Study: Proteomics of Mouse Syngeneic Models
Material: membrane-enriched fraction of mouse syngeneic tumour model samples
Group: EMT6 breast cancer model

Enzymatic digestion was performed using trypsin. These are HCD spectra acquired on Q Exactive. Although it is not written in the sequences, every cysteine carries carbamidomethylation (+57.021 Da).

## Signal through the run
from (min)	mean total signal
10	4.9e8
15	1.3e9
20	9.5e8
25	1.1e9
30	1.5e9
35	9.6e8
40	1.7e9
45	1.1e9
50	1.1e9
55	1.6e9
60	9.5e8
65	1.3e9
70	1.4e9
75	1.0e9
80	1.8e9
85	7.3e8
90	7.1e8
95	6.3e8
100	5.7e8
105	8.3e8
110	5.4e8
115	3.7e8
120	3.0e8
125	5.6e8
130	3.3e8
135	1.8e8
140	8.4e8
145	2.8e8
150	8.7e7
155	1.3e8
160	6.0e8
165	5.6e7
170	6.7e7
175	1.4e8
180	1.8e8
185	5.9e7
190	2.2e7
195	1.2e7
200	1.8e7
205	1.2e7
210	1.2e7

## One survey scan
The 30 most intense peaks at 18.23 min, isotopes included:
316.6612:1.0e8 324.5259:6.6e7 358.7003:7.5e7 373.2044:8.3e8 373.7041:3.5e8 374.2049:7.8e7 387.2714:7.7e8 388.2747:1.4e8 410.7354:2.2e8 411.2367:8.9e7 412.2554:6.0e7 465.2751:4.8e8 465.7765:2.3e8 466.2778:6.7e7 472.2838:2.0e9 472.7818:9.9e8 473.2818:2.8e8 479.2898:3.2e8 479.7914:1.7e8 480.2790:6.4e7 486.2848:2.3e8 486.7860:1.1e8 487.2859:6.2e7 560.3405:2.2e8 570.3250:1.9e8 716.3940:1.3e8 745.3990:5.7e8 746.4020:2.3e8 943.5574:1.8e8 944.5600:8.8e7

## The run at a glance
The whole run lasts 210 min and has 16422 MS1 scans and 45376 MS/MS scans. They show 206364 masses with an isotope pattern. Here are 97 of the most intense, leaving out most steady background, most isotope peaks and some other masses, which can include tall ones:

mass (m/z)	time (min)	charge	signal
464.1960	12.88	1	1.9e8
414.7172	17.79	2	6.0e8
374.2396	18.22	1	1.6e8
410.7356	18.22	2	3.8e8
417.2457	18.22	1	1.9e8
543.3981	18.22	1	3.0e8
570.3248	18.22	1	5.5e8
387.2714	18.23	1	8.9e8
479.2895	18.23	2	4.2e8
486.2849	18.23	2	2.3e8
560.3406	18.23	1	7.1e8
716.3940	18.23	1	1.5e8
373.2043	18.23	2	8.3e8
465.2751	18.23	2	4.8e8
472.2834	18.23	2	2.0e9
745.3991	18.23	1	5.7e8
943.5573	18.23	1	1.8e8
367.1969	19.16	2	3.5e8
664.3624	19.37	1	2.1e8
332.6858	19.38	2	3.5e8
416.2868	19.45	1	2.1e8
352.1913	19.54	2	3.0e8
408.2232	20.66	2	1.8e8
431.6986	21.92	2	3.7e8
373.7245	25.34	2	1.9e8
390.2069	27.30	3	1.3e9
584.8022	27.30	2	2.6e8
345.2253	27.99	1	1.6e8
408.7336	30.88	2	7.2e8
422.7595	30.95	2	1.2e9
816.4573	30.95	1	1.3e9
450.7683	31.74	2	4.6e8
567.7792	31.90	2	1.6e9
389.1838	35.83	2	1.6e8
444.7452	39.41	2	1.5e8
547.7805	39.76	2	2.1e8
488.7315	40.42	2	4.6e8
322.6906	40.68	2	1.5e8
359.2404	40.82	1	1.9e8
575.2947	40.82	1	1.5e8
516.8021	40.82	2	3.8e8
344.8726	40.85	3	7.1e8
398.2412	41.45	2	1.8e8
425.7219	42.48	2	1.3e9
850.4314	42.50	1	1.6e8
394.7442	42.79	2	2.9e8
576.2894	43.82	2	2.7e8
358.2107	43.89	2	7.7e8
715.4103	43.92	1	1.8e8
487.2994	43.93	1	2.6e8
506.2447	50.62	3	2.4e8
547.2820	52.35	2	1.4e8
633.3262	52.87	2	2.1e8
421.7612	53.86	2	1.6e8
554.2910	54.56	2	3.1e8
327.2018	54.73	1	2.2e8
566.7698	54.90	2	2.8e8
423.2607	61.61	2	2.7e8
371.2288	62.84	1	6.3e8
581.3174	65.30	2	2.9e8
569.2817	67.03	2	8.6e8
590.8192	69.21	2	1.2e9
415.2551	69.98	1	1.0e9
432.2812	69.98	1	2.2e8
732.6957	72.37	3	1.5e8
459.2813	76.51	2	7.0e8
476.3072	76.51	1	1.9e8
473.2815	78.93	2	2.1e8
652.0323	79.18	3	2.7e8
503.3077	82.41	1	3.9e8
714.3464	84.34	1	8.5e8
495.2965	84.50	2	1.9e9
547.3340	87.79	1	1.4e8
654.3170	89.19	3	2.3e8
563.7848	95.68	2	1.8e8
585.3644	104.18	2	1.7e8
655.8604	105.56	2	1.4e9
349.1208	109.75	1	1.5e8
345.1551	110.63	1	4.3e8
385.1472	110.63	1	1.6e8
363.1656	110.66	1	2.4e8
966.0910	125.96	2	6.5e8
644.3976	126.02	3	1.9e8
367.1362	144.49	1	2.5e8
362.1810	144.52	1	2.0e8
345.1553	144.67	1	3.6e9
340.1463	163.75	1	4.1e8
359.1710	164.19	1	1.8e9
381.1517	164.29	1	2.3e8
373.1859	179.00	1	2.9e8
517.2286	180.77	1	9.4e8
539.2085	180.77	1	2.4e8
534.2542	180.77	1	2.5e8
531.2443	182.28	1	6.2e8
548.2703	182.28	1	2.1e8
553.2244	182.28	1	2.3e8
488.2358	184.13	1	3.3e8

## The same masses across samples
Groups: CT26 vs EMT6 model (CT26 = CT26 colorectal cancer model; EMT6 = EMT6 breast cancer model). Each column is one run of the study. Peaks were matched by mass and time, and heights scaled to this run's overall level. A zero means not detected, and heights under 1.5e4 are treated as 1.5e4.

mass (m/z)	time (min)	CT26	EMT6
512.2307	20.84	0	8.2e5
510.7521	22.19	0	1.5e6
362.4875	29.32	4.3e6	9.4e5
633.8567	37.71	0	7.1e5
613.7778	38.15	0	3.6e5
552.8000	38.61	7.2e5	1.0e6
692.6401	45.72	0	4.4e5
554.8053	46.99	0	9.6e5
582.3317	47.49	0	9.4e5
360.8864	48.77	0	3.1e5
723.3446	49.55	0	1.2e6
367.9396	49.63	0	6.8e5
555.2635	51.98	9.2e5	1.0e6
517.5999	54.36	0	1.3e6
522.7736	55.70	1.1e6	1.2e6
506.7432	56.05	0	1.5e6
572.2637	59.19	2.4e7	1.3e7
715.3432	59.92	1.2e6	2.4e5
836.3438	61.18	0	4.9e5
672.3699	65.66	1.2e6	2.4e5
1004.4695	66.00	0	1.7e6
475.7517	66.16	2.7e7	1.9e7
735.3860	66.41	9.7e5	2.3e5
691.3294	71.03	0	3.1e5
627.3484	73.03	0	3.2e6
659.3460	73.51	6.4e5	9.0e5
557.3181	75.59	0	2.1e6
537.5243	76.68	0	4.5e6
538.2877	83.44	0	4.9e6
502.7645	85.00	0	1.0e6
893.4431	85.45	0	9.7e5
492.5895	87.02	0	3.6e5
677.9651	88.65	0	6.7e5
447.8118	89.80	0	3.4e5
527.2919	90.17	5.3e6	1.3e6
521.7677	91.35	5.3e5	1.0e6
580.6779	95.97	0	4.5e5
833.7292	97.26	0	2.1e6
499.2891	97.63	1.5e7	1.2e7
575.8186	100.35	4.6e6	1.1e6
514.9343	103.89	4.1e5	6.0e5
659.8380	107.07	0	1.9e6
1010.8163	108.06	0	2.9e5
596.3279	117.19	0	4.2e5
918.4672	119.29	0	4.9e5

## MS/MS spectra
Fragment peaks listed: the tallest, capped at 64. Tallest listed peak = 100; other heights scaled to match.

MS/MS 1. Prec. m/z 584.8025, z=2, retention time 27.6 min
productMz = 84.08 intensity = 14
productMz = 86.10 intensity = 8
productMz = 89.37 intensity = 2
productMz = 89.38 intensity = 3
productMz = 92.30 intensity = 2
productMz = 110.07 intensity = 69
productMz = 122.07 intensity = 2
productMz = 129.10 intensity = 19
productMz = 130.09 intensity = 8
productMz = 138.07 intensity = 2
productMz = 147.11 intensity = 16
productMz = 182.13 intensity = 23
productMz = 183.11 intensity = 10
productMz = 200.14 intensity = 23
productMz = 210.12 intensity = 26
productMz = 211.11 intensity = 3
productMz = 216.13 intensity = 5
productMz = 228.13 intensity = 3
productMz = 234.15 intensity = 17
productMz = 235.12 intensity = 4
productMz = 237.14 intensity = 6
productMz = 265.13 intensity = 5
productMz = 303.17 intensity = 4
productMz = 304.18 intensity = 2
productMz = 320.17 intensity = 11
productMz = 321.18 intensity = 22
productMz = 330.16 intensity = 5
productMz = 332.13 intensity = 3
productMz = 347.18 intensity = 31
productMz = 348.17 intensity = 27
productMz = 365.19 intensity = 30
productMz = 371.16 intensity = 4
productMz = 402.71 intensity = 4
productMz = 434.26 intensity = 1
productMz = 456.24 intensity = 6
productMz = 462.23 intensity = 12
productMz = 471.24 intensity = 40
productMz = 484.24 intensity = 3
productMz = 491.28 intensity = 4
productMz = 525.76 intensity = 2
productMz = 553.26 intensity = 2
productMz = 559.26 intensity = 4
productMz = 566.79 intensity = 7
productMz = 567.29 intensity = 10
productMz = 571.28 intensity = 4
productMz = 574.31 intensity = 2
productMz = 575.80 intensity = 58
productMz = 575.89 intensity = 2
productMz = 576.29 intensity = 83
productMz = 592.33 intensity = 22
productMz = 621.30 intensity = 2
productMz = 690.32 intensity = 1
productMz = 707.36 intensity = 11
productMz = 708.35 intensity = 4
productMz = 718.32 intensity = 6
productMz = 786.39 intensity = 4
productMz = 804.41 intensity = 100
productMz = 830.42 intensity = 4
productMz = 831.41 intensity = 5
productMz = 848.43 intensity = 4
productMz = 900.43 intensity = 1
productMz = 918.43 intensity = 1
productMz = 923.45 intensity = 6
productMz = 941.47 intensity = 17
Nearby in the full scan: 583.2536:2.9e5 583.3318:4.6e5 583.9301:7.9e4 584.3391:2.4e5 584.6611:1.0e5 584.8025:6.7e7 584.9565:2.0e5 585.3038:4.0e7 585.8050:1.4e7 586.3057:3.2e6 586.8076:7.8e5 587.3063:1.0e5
Fragment ions:
84.08 → immonium K-NH3
86.10 → immonium L/I
110.07 → immonium H
129.10 → y1-H2O+
130.09 → y1-NH3+
147.11 → y1+
200.14 → a2+
210.12 → b2-H2O+
211.11 → b2-NH3+
216.13 → y2-H2O+
228.13 → b2+
234.15 → y2+
235.12 → internal HP
237.14 → internal VH
303.17 → y3-H2O+
321.18 → y3+
347.18 → b3-H2O+
348.17 → b3-NH3+
365.19 → b3+
371.16 → internal PDTG
402.71 → y8++
434.26 → y4+
462.23 → y9-H2O++
471.24 → y9++
491.28 → y5+
559.26 → b5-H2O+
571.28 → internal PDTGIS
574.31 → y6-H2O+
575.80 → p-H2O++
576.29 → p-NH3++
592.33 → y6+
707.36 → y7+
718.32 → b7-NH3+
786.39 → y8-H2O+
804.41 → y8+
830.42 → b8-H2O+
831.41 → b8-NH3+
848.43 → b8+
918.43 → b9-NH3+
923.45 → y9-H2O+
941.47 → y9+
Leading candidate: QVHPDTGISSK, very high

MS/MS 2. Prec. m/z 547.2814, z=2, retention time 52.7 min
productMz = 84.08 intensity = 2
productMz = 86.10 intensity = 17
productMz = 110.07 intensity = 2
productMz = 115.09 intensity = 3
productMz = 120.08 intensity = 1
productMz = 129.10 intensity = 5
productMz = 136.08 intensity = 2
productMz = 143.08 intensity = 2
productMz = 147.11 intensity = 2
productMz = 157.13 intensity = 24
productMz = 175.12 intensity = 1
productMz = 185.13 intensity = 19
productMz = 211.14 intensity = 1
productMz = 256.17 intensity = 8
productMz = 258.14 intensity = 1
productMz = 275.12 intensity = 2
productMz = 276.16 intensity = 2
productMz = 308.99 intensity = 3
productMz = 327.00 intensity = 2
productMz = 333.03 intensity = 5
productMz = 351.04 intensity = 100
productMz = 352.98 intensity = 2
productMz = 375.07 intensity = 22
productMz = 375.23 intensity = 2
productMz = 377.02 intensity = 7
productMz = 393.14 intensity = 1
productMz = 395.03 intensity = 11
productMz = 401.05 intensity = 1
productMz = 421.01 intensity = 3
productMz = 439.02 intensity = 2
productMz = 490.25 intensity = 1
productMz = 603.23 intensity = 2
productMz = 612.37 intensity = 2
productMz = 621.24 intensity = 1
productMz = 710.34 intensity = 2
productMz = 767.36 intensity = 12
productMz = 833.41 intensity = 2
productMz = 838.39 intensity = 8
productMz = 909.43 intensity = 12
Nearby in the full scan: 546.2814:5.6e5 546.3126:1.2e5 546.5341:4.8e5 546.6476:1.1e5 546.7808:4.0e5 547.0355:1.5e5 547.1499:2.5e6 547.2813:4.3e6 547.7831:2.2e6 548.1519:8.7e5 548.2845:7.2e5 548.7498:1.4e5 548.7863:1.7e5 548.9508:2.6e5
Fragment ions:
84.08 → immonium K-NH3
86.10 → immonium L/I
129.10 → y1-H2O+
136.08 → immonium Y
147.11 → y1+
157.13 → a2+
185.13 → b2+
256.17 → b3+
258.14 → y2-H2O+
276.16 → y2+
375.23 → y3+
393.14 → internal GGYD
490.25 → y4+
710.34 → y6+
767.36 → y7+
838.39 → y8+
909.43 → y9+
Leading candidate: ALAAGGYDVEK, very high

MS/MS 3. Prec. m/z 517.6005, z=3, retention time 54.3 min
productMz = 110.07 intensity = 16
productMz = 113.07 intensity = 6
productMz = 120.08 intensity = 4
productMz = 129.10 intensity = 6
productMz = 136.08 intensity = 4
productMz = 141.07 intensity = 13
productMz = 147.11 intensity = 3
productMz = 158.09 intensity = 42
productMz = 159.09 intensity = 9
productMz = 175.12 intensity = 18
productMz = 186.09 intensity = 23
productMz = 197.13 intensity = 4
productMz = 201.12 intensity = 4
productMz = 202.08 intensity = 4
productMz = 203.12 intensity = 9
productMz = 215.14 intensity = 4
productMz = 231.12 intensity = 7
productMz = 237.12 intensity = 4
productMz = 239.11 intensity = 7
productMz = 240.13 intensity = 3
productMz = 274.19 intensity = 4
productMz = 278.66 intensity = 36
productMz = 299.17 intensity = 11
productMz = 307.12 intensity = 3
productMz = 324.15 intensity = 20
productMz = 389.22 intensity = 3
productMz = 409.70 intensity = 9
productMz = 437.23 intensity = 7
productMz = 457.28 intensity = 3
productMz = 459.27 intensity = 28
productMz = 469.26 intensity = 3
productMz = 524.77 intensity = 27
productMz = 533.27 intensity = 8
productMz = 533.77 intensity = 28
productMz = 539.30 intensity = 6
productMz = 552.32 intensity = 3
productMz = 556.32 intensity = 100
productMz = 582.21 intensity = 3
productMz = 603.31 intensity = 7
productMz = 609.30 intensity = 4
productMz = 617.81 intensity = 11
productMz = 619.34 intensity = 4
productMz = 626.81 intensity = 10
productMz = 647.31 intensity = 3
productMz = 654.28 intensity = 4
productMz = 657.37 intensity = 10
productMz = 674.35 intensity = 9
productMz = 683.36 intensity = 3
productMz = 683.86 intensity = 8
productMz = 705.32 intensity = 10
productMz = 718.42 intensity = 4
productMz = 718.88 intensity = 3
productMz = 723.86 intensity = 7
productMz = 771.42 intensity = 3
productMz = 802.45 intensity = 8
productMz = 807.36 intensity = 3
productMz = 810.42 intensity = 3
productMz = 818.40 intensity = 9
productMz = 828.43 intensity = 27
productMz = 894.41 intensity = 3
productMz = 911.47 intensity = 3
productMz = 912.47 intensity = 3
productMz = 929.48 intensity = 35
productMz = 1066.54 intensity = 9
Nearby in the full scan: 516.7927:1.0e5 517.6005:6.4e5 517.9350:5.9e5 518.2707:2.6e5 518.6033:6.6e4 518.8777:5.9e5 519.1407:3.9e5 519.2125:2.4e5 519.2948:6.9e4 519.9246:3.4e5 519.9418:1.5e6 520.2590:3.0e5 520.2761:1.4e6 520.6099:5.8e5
Fragment ions:
110.07 → immonium H
158.09 → a2+
159.09 → immonium W
175.12 → y1+
186.09 → b2+
239.11 → internal HT
274.19 → y2+
278.66 → y5++
299.17 → b3+
324.15 → internal WH
437.23 → internal LWH
459.27 → y4+
524.77 → y10-H2O++
533.77 → y10++
539.30 → y5-NH3+
556.32 → y5+
617.81 → y11-H2O++
626.81 → y11++
657.37 → y6+
674.35 → y12-H2O++
683.36 → y12++
718.88 → y13++
810.42 → y8-H2O+
828.43 → y8+
894.41 → b8+
911.47 → y9-H2O+
912.47 → y9-H2O+ 13C
929.48 → y9+
1066.54 → y10+
Leading candidate: NALWHTGNTPGQVR, very high

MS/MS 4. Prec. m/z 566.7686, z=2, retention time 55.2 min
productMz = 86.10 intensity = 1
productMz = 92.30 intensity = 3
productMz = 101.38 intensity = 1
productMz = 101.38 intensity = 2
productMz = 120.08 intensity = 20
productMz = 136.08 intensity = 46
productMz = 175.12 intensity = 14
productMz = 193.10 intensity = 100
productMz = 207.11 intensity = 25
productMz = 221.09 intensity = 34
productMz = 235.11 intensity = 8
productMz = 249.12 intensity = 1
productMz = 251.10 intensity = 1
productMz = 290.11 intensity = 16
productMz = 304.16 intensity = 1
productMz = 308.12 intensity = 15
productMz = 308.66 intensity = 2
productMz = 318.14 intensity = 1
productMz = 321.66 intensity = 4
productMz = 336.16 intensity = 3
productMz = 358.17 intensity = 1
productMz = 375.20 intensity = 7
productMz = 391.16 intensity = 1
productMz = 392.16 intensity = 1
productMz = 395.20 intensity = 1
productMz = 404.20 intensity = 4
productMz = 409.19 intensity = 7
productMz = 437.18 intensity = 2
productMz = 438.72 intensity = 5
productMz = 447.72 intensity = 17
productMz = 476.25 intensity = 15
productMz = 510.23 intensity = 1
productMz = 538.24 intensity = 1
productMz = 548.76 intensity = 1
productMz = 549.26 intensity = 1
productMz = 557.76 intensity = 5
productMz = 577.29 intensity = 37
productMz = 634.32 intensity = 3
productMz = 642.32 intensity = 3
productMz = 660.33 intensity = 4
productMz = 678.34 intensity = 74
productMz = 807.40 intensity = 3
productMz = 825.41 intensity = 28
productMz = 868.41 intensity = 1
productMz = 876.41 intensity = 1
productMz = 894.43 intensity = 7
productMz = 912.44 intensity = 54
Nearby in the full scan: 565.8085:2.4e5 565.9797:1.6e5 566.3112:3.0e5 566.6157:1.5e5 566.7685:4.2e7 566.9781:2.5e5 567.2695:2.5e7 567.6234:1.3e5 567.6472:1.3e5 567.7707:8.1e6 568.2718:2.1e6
Fragment ions:
120.08 → immonium F
136.08 → immonium Y
175.12 → y1+
193.10 → a2+
207.11 → internal SF-CO
221.09 → b2+
235.11 → internal SF
249.12 → internal FT
251.10 → internal YS
290.11 → b3-H2O+
304.16 → y2+
308.12 → b3+
318.14 → internal SFT-H2O
336.16 → internal SFT
358.17 → y3-NH3+
375.20 → y3+
404.20 → y7-H2O++
437.18 → b4-H2O+
447.72 → y8-H2O++
476.25 → y4+
538.24 → b5-H2O+
557.76 → p-H2O++
577.29 → y5+
660.33 → y6-H2O+
678.34 → y6+
807.40 → y7-H2O+
825.41 → y7+
894.43 → y8-H2O+
912.44 → y8+
Leading candidate: GYSFTTTAER, very high

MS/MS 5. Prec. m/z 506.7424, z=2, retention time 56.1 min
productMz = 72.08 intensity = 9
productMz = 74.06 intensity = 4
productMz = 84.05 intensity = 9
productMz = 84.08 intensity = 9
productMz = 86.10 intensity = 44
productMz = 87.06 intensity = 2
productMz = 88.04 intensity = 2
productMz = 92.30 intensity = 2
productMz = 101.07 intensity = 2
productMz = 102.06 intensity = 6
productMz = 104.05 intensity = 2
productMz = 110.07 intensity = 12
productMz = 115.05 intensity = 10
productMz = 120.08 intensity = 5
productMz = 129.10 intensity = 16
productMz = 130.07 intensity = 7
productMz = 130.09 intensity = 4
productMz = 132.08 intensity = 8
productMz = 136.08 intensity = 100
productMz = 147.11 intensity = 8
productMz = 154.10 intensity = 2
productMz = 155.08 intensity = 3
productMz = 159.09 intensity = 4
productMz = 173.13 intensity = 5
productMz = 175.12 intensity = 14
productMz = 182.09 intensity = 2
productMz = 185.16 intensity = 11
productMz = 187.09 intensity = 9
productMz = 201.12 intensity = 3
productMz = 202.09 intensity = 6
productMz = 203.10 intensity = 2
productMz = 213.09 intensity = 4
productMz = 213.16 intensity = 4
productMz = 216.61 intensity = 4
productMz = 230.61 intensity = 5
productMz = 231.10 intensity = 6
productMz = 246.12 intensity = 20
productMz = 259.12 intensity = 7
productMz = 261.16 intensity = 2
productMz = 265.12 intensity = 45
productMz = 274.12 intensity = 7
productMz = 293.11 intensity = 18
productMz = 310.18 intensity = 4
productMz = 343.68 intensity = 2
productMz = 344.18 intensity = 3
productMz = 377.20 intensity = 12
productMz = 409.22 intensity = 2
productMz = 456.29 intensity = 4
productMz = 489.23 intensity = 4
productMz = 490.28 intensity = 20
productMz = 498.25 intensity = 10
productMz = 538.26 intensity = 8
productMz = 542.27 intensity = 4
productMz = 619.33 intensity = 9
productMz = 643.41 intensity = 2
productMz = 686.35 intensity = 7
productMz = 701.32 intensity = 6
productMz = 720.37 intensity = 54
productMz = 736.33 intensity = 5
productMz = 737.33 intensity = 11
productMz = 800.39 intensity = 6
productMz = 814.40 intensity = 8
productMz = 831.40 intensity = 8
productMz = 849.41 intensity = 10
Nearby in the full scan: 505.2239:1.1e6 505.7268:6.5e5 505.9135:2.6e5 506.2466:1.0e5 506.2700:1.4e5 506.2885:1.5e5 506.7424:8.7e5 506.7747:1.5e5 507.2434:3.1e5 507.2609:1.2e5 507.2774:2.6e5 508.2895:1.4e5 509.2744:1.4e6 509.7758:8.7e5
Fragment ions:
74.06 → immonium T
84.05 → immonium E-H2O
86.10 → immonium L/I
102.06 → immonium E
104.05 → immonium M
136.08 → immonium Y
175.12 → y1+
203.10 → internal ET-CO
213.09 → internal ET-H2O
231.10 → internal ET
265.12 → a2+
293.11 → b2+
344.18 → internal TEL
377.20 → y3+
490.28 → y4+
619.33 → y5+
720.37 → y6+
831.40 → y7-H2O+
849.41 → y7+
Leading candidate: YETELAMR, very high

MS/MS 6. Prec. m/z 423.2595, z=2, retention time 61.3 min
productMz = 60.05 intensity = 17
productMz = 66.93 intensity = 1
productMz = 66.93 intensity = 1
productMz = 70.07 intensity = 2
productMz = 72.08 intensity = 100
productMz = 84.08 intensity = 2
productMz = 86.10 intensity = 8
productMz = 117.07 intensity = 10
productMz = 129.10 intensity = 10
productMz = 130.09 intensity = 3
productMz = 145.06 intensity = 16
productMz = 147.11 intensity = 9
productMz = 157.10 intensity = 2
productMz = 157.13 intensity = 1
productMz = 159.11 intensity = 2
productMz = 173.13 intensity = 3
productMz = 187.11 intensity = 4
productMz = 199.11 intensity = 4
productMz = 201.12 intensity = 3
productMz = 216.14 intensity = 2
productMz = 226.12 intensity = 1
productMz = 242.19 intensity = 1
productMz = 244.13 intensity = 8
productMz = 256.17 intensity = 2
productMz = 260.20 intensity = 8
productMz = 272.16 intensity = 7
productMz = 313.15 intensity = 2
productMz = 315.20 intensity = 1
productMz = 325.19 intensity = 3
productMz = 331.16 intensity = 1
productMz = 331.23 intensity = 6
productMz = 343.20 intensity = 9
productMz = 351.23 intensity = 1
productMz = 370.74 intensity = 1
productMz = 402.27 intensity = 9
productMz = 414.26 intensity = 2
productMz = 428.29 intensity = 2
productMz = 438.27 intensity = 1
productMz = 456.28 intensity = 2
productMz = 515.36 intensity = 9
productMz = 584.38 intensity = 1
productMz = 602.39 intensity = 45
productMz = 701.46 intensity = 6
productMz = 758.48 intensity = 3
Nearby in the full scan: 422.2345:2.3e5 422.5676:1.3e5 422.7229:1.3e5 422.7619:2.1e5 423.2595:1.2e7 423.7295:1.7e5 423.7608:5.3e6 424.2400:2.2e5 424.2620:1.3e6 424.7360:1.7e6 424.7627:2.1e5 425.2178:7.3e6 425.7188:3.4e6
Fragment ions:
60.05 → a1+
72.08 → immonium V
84.08 → immonium K-NH3
86.10 → immonium L/I
117.07 → a2+
129.10 → y1-H2O+
130.09 → y1-NH3+
145.06 → b2+
147.11 → y1+
157.10 → internal GV
159.11 → internal VS-CO
173.13 → internal SL-CO
187.11 → internal VS
201.12 → internal SL
216.14 → a3+
226.12 → b3-H2O+
242.19 → y2-H2O+
244.13 → b3+
256.17 → internal LAA
260.20 → y2+
272.16 → internal SLA
313.15 → b4-H2O+
331.16 → b4+
331.23 → y3+
343.20 → internal SLAA
351.23 → y7++
370.74 → y8-H2O++
402.27 → y4+
414.26 → p-H2O++
515.36 → y5+
584.38 → y6-H2O+
602.39 → y6+
701.46 → y7+
758.48 → y8+
Leading candidate: SGVSLAALK, very high

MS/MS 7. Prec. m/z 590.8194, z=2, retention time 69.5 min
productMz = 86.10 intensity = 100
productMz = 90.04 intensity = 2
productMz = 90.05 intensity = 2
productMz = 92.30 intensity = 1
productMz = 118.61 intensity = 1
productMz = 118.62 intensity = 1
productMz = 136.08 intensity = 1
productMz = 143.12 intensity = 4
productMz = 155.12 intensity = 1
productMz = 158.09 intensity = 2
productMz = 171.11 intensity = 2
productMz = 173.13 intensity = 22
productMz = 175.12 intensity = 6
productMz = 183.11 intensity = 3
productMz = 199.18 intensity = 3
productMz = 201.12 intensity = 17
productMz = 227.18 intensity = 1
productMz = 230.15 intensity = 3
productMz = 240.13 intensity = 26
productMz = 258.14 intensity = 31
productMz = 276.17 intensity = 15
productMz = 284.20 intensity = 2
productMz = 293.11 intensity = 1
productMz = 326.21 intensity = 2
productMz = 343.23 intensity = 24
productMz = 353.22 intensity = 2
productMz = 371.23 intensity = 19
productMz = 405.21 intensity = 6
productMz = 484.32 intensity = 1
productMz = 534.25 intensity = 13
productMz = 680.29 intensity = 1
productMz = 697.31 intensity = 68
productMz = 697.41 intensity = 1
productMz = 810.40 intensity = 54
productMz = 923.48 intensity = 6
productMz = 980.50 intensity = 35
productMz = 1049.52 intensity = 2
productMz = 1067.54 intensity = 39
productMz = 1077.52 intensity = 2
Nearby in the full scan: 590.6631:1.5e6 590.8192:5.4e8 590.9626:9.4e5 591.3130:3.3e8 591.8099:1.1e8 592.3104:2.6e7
Fragment ions:
86.10 → immonium L/I
136.08 → immonium Y
143.12 → internal GL-CO
158.09 → y1-NH3+
171.11 → internal GL
173.13 → a2+
175.12 → y1+
183.11 → b2-H2O+
199.18 → internal LI-CO
201.12 → b2+
227.18 → internal LI
230.15 → a3+
240.13 → b3-H2O+
258.14 → b3+
276.17 → y2+
284.20 → internal GLI
293.11 → internal YE
343.23 → a4+
353.22 → b4-H2O+
371.23 → b4+
405.21 → y3+
484.32 → b5+
534.25 → y4+
680.29 → y5-NH3+
697.31 → y5+
810.40 → y6+
923.48 → y7+
980.50 → y8+
1049.52 → y9-H2O+
1067.54 → y9+
Leading candidate: ISGLIYEETR, high

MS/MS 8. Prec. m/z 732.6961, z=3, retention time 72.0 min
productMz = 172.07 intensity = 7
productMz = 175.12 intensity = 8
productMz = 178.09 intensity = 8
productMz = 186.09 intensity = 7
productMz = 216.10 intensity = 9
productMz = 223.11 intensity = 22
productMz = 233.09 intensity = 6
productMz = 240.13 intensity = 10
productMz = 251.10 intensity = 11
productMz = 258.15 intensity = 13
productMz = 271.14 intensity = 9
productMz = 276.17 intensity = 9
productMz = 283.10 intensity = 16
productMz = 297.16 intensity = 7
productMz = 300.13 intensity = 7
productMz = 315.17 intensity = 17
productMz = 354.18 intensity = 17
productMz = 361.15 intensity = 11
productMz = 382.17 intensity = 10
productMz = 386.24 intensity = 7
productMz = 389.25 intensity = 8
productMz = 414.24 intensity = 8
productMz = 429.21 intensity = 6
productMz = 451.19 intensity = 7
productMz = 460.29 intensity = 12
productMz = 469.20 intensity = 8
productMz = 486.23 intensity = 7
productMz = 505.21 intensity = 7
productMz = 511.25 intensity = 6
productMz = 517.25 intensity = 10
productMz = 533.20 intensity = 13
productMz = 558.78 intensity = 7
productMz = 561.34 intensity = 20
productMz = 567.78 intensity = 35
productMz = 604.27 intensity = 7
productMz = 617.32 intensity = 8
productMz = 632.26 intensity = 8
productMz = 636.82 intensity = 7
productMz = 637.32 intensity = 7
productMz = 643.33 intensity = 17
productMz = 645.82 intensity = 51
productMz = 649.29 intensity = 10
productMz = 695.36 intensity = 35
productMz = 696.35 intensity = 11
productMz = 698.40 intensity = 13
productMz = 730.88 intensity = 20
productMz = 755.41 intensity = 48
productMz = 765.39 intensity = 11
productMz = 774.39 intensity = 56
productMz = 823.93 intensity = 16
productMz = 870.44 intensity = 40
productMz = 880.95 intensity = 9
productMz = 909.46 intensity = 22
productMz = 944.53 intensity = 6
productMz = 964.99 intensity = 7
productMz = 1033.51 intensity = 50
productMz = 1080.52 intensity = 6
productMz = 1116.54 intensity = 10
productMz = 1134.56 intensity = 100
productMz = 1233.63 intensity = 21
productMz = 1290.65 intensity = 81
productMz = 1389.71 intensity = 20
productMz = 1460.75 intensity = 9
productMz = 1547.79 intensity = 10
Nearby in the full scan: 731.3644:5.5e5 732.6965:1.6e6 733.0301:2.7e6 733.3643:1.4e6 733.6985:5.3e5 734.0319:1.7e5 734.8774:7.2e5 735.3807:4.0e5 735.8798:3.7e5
Fragment ions:
175.12 → y1+
271.14 → b3+
617.32 → b12++
695.36 → b13++
730.88 → b14++
823.93 → b15++
1233.63 → b12+
1389.71 → b13+
1460.75 → b14+
Leading candidate: QAALRSTGHSHSRAWCSQR, moderate

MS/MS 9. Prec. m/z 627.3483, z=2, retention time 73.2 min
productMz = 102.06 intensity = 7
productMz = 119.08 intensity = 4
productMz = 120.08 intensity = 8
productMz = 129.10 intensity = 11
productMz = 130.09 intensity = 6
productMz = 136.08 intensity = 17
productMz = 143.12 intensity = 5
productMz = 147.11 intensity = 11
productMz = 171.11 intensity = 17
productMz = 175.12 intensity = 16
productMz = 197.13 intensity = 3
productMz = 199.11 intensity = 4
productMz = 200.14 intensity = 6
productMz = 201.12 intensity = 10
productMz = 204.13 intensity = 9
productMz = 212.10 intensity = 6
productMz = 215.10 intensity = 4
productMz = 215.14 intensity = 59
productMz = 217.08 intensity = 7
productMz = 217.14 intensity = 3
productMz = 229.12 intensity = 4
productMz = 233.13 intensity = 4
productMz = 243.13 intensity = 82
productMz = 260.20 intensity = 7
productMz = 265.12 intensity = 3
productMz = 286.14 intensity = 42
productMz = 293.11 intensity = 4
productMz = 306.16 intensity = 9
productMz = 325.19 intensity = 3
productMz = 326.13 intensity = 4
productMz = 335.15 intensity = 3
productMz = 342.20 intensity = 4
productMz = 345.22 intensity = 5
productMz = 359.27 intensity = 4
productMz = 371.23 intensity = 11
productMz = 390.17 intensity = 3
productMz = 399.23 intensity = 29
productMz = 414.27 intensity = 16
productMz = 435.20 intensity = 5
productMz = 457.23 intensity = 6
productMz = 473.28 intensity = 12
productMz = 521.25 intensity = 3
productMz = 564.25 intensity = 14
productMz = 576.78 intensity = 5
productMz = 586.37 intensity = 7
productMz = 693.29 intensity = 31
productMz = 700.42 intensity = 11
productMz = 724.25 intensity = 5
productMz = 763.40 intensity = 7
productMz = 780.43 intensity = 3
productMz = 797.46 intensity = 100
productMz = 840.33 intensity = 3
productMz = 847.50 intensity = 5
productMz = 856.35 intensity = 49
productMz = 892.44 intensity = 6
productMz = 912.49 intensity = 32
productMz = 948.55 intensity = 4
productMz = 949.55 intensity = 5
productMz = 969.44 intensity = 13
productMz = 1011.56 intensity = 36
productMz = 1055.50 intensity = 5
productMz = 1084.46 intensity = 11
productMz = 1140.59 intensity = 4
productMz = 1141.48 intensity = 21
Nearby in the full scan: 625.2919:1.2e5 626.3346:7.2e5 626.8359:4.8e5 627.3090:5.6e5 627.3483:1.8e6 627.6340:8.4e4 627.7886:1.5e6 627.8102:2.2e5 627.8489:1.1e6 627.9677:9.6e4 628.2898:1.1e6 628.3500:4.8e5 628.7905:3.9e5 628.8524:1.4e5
Fragment ions:
102.06 → immonium E
175.12 → y1+
201.12 → internal EV-CO
212.10 → internal PN
215.10 → internal VD
215.14 → a2+
229.12 → internal EV
243.13 → b2+
325.19 → internal PNI
342.20 → b3+
345.22 → y3+
399.23 → y7++
457.23 → b4+
473.28 → y4+
586.37 → y5+
763.40 → b7-H2O+
780.43 → y7-NH3+
797.46 → y7+
892.44 → b8-NH3+
912.49 → y8+
1011.56 → y9+
1140.59 → y10+
Leading candidate: LEVDPNIQAVR, very high
Looks chimeric with: LGDLYEEEMR (2+, m/z 627.79): b2+ 171.11, b3+ 286.14, y2+ 306.16, y3+ 435.20, y4+ 564.25, y5+ 693.29, y6+ 856.35, y7+ 969.44, y8+ 1084.46, y9+ 1141.48

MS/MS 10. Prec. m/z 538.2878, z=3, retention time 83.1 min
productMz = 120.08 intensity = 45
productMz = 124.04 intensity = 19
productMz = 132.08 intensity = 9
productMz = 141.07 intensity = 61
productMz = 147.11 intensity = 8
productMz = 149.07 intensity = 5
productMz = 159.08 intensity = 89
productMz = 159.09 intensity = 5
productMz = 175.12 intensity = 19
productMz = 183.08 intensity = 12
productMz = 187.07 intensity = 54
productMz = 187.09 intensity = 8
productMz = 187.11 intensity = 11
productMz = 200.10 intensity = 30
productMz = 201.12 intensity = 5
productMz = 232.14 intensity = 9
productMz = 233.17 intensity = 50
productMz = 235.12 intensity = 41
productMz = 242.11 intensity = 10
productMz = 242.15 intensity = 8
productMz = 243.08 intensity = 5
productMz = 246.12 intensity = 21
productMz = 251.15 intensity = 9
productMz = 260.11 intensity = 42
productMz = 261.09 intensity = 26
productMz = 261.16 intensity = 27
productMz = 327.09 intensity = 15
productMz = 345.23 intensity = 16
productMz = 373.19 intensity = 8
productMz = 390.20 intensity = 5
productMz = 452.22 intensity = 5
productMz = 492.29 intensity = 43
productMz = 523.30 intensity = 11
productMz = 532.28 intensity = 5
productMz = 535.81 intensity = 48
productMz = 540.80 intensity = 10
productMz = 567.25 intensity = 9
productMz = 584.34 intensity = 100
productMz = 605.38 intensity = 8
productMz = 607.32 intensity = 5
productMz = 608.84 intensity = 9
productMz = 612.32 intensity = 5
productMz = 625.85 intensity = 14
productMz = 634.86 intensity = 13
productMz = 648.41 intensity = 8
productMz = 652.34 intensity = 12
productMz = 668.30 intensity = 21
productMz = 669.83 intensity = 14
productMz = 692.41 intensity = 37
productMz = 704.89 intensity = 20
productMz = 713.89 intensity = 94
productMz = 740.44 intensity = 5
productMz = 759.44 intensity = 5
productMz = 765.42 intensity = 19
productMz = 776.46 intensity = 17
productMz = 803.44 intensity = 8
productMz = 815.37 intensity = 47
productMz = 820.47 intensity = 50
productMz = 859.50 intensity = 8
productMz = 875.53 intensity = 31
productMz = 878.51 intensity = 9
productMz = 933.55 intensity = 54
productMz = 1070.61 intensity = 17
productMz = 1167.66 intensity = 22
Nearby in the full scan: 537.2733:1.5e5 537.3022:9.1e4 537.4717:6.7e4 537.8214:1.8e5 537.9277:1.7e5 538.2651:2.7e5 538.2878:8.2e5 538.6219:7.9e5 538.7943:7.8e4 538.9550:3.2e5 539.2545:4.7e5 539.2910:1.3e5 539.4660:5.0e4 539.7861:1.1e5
Fragment ions:
120.08 → immonium F
159.08 → a2+
175.12 → y1+
187.07 → b2+
201.12 → internal SI
232.14 → y2+
233.17 → internal IF-CO
235.12 → internal PH
242.15 → internal LQ
251.15 → internal HL
261.16 → internal IF
345.23 → y3+
452.22 → b9-H2O++
492.29 → y4+
532.28 → p-H2O+++
535.81 → y9++
584.34 → y10++
605.38 → y5+
625.85 → y11-H2O++
634.86 → y11++
692.41 → y6+
704.89 → y13-H2O++
713.89 → y13++
803.44 → y7-NH3+
820.47 → y7+
933.55 → y8+
1070.61 → y9+
1167.66 → y10+
Leading candidate: GEGTTPHLQSIFLGR, very high

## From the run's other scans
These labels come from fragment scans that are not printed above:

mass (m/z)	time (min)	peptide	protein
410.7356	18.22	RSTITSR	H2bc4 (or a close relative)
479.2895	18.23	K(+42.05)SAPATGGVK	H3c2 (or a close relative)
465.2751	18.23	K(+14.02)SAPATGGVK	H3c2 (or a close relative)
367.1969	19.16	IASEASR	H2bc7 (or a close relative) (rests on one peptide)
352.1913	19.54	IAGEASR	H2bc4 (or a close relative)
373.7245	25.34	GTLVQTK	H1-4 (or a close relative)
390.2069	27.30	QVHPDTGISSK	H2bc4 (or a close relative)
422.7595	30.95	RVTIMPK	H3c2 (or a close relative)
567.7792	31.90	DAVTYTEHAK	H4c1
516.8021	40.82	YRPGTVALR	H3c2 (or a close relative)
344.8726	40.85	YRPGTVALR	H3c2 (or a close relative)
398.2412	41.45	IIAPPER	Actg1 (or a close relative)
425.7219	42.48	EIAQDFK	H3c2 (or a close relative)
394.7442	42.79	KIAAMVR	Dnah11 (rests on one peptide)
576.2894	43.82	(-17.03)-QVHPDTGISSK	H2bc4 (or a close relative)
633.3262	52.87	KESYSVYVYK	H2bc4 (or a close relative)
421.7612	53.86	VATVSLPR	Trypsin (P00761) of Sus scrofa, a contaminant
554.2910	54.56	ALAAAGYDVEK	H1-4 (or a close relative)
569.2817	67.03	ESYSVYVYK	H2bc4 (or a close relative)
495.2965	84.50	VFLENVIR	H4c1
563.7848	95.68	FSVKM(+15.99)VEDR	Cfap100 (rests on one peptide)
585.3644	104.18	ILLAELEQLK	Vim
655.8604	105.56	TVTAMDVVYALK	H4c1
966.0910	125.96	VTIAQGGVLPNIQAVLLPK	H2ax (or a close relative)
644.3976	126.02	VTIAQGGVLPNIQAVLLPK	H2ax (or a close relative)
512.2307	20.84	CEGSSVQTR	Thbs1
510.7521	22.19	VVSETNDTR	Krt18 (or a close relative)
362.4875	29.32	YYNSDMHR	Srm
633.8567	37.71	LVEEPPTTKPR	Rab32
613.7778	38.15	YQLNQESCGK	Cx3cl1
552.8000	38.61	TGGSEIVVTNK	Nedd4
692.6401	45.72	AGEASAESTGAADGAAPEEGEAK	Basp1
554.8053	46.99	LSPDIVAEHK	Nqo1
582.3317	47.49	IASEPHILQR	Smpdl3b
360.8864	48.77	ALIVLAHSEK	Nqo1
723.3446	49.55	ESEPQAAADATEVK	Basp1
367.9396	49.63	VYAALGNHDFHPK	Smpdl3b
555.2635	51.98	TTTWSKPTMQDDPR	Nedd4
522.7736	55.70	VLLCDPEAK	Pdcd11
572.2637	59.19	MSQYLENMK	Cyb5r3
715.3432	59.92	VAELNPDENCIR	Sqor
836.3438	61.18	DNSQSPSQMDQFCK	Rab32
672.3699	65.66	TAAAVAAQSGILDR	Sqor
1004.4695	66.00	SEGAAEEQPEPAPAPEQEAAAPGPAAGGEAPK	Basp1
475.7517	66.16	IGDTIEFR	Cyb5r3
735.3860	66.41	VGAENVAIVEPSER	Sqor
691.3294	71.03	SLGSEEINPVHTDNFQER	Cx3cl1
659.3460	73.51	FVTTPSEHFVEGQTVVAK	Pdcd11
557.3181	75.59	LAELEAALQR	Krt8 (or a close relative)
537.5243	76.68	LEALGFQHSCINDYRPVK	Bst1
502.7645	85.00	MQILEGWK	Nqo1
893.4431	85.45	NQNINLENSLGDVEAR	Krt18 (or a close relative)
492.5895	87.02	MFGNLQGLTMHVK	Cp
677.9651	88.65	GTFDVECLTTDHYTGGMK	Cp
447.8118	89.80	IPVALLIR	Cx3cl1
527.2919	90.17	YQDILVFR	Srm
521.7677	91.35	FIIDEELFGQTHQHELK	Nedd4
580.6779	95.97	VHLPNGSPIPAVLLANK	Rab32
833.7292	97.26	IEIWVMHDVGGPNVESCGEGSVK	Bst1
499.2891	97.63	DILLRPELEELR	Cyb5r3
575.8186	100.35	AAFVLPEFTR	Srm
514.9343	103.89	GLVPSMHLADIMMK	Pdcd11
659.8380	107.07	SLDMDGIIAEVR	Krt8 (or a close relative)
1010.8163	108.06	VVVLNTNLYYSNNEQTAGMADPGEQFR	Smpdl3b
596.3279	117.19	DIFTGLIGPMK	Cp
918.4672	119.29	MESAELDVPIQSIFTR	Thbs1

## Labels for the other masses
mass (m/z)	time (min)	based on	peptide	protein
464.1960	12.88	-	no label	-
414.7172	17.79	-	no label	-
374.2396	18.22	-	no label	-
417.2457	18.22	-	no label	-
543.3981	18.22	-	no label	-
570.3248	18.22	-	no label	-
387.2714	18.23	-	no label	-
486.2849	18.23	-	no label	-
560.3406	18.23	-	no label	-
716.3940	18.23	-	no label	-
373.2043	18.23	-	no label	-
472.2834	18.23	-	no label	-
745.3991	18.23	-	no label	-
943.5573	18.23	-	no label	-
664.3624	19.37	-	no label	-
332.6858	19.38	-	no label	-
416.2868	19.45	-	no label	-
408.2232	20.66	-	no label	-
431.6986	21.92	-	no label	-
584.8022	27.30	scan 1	QVHPDTGISSK	H2bc4 (or a close relative)
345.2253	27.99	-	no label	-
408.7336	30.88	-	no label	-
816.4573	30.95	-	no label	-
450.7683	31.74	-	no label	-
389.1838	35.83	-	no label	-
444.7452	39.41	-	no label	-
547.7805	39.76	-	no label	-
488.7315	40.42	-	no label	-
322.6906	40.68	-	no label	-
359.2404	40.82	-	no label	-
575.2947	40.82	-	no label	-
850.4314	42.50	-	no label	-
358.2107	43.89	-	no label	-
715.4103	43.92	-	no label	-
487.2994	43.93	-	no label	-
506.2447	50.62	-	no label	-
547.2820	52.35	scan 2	ALAAGGYDVEK	H1-5
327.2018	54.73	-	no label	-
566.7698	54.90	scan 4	GYSFTTTAER	Actg1 (or a close relative)
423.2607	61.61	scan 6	SGVSLAALK	H1-4 (or a close relative)
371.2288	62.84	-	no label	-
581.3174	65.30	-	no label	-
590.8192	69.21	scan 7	ISGLIYEETR	H4c1
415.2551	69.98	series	likely a PEG-type polymer or detergent, one of a series 44.026 Da apart in neutral mass	-
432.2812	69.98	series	likely a PEG-type polymer or detergent, one of a series 44.026 Da apart in neutral mass	-
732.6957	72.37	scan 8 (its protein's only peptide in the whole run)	QAALRSTGHSHSRAWCSQR (uncertain)	Ciita, if the peptide is right (rests on one peptide)
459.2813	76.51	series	likely a PEG-type polymer or detergent, one of a series 44.026 Da apart in neutral mass	-
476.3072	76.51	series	likely a PEG-type polymer or detergent, one of a series 44.026 Da apart in neutral mass	-
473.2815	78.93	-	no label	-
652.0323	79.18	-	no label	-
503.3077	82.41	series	likely a PEG-type polymer or detergent, one of a series 44.026 Da apart in neutral mass	-
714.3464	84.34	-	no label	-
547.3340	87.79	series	likely a PEG-type polymer or detergent, one of a series 44.026 Da apart in neutral mass	-
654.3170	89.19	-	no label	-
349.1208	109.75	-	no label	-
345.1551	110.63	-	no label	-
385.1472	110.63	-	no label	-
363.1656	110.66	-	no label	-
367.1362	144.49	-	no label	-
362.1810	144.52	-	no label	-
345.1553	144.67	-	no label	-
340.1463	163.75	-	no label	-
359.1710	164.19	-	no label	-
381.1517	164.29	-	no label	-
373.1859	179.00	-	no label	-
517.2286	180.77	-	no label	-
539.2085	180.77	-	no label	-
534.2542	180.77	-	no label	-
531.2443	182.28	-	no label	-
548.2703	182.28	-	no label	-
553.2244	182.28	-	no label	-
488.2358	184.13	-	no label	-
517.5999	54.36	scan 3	NALWHTGNTPGQVR	Thbs1
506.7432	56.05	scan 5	YETELAMR	Krt18 (or a close relative)
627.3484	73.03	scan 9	LEVDPNIQAVR	Krt8 (or a close relative)
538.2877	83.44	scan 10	GEGTTPHLQSIFLGR	Bst1

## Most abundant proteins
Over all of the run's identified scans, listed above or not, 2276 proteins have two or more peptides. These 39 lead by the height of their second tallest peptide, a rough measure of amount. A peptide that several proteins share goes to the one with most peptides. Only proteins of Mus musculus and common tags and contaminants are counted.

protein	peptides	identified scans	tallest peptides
Histone H4 (H4c1, P62806)	14	62	1.9e9 1.6e9 1.4e9
Histone H3.2 (H3c2, P84228)	17	76	2.0e9 1.5e9 1.3e9
Histone H2AX (H2ax, P27661)	16	41	1.8e9 1.4e9 9.1e8
Histone H2B type 1-C/E/G (H2bc4, Q6ZWY9) (or a close relative)	15	57	1.9e9 1.3e9 8.6e8
Actin, cytoplasmic 2 (Actg1, P63260)	39	212	3.0e8 2.8e8 2.1e8
Histone H1.4 (H1-4, P43274)	13	25	3.1e8 2.7e8 2.1e8
Vimentin (Vim, P20152)	49	112	1.7e8 1.5e8 8.3e7
Histone H1.5 (H1-5, P43276)	12	23	1.4e8 1.1e8 4.3e7
ADP/ATP translocase 2 (Slc25a5, P51881)	25	53	9.8e7 9.2e7 8.5e7
Histone H1.3 (H1-3, P43277)	4	9	1.6e8 7.5e7 5.3e7
Keratin, type II cytoskeletal 1 (KRT1, P04264, Homo sapiens), a common contaminant	40	66	8.6e7 6.9e7 6.5e7
Solute carrier family 25 member 3 (Slc25a3, Q8VEM8)	21	40	9.4e7 6.0e7 5.8e7
Elongation factor 1-alpha 1 (Eef1a1, P10126)	32	57	7.2e7 4.6e7 4.3e7
ADP/ATP translocase 1 (Slc25a4, P48962)	9	17	5.7e7 4.4e7 4.3e7
Ubiquitin-ribosomal protein eS31 fusion protein (Rps27a, P62983)	9	25	4.3e7 4.2e7 1.5e7
Large ribosomal subunit protein uL30 (Rpl7, P14148)	21	30	4.2e7 3.9e7 2.7e7
Heat shock cognate 71 kDa protein (Hspa8, P63017)	40	88	5.7e7 3.8e7 3.6e7
Large ribosomal subunit protein eL15 (Rpl15, Q9CZM2)	15	24	3.7e7 3.7e7 3.2e7
Keratin, type I cytoskeletal 14 (Krt14, Q61781), a common contaminant	12	15	6.3e7 3.7e7 6.9e6
Tubulin beta-5 chain (Tubb5, P99024)	26	73	4.0e7 3.5e7 3.0e7
ATP synthase F(1) complex subunit alpha, mitochondrial (Atp5f1a, Q03265)	37	66	3.5e7 3.5e7 3.4e7
Tubulin alpha-1B chain (Tuba1b, P05213) (or a close relative)	26	57	3.6e7 3.5e7 3.4e7
Nucleolin (Ncl, P09405)	33	50	3.9e7 3.5e7 3.4e7
Small ribosomal subunit protein uS4 (Rps9, Q6ZWN5)	13	21	3.8e7 3.4e7 2.8e7
Glyceraldehyde-3-phosphate dehydrogenase (Gapdh, P16858)	27	53	4.1e7 3.3e7 3.0e7
Large ribosomal subunit protein uL4 (Rpl4, Q9D8E6)	27	42	3.5e7 3.3e7 3.0e7
Ras-related protein Rab-1A (Rab1a, P62821)	16	25	3.3e7 3.3e7 1.9e7
60 kDa heat shock protein, mitochondrial (Hspd1, P63038)	42	92	3.7e7 3.2e7 2.9e7
Heat shock protein HSP 90-beta (Hsp90ab1, P11499)	44	88	3.4e7 3.2e7 3.1e7
Non-selective voltage-gated ion channel VDAC2 (Vdac2, Q60930)	15	33	3.4e7 3.2e7 2.5e7
Basigin (Bsg, P18572)	11	18	3.5e7 3.2e7 2.3e7
Keratin, type I cytoskeletal 10 (KRT10, P13645, Homo sapiens), a common contaminant	36	64	4.7e7 3.1e7 3.0e7
Large ribosomal subunit protein eL6 (Rpl6, P47911)	17	35	3.4e7 3.1e7 3.0e7
Nucleophosmin (Npm1, Q61937)	13	34	3.9e7 3.1e7 2.8e7
Leucine-rich repeat-containing protein 59 (Lrrc59, Q922Q8)	15	27	3.2e7 3.1e7 2.7e7
Small ribosomal subunit protein eS6 (Rps6, P62754)	10	18	3.2e7 3.1e7 2.7e7
Large ribosomal subunit protein uL2 (Rpl8, P62918)	13	17	4.8e7 3.1e7 3.1e7
Calnexin (Canx, P35564)	36	62	3.3e7 3.0e7 2.8e7
Small ribosomal subunit protein uS5 (Rps2, P25444)	16	30	4.4e7 3.0e7 2.6e7

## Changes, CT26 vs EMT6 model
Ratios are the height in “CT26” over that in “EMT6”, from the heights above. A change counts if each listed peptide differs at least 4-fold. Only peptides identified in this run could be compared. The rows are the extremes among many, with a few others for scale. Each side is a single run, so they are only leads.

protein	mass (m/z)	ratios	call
Sulfide:quinone oxidoreductase, mitochondrial (Sqor, Q9R112)	672.3699, 715.3432, 735.3860	5, 5, 4.2	more in CT26
Spermidine synthase (Srm, Q64674)	527.2919, 575.8186, 362.4875	4.1, 4.2, 4.6	more in CT26
NADH-cytochrome b5 reductase 3 (Cyb5r3, Q9DCN2)	475.7517, 572.2637, 499.2891	1.4, 1.8, 1.2	not clearly different
E3 ubiquitin-protein ligase NEDD4 (Nedd4, P46935)	521.7677, 555.2635, 552.8000	0.53, 0.92, 0.72	not clearly different
Protein RRP5 homolog (Pdcd11, Q6NS46)	522.7736, 659.3460, 514.9343	0.92, 0.71, 0.68	not clearly different
Fractalkine (Cx3cl1, O35188)	613.7778, 447.8118, 691.3294	under 0.042, under 0.044, under 0.048	less in CT26, where it was not detected
Ceruloplasmin (Cp, Q61147)	677.9651, 596.3279, 492.5895	under 0.022, under 0.036, under 0.042	less in CT26, where it was not detected
Ras-related protein Rab-32 (Rab32, Q9CZE3)	633.8567, 836.3438, 580.6779	under 0.021, under 0.031, under 0.033	less in CT26, where it was not detected
Acid sphingomyelinase-like phosphodiesterase 3b (Smpdl3b, P58242)	582.3317, 367.9396, 1010.8163	under 0.016, under 0.022, under 0.052	less in CT26, where it was not detected
Thrombospondin-1 (Thbs1, P35441)	517.5999, 512.2307, 918.4672	under 0.012, under 0.018, under 0.031	less in CT26, where it was not detected
NAD(P)H dehydrogenase [quinone] 1 (Nqo1, Q64669)	502.7645, 554.8053, 360.8864	under 0.015, under 0.016, under 0.048	less in CT26, where it was not detected
Brain acid soluble protein 1 (Basp1, Q91XV3)	1004.4695, 723.3446, 692.6401	under 0.0088, under 0.013, under 0.034	less in CT26, where it was not detected
Keratin, type I cytoskeletal 18 (Krt18, P05784)	506.7432, 510.7521, 893.4431	under 0.01, under 0.01, under 0.015	less in CT26, where it was not detected
Keratin, type II cytoskeletal 8 (Krt8, P11679)	627.3484, 557.3181, 659.8380	under 0.0047, under 0.0071, under 0.0079	less in CT26, where it was not detected
ADP-ribosyl cyclase/cyclic ADP-ribose hydrolase 2 (Bst1, Q64277)	538.2877, 537.5243, 833.7292	under 0.0031, under 0.0033, under 0.0071	less in CT26, where it was not detected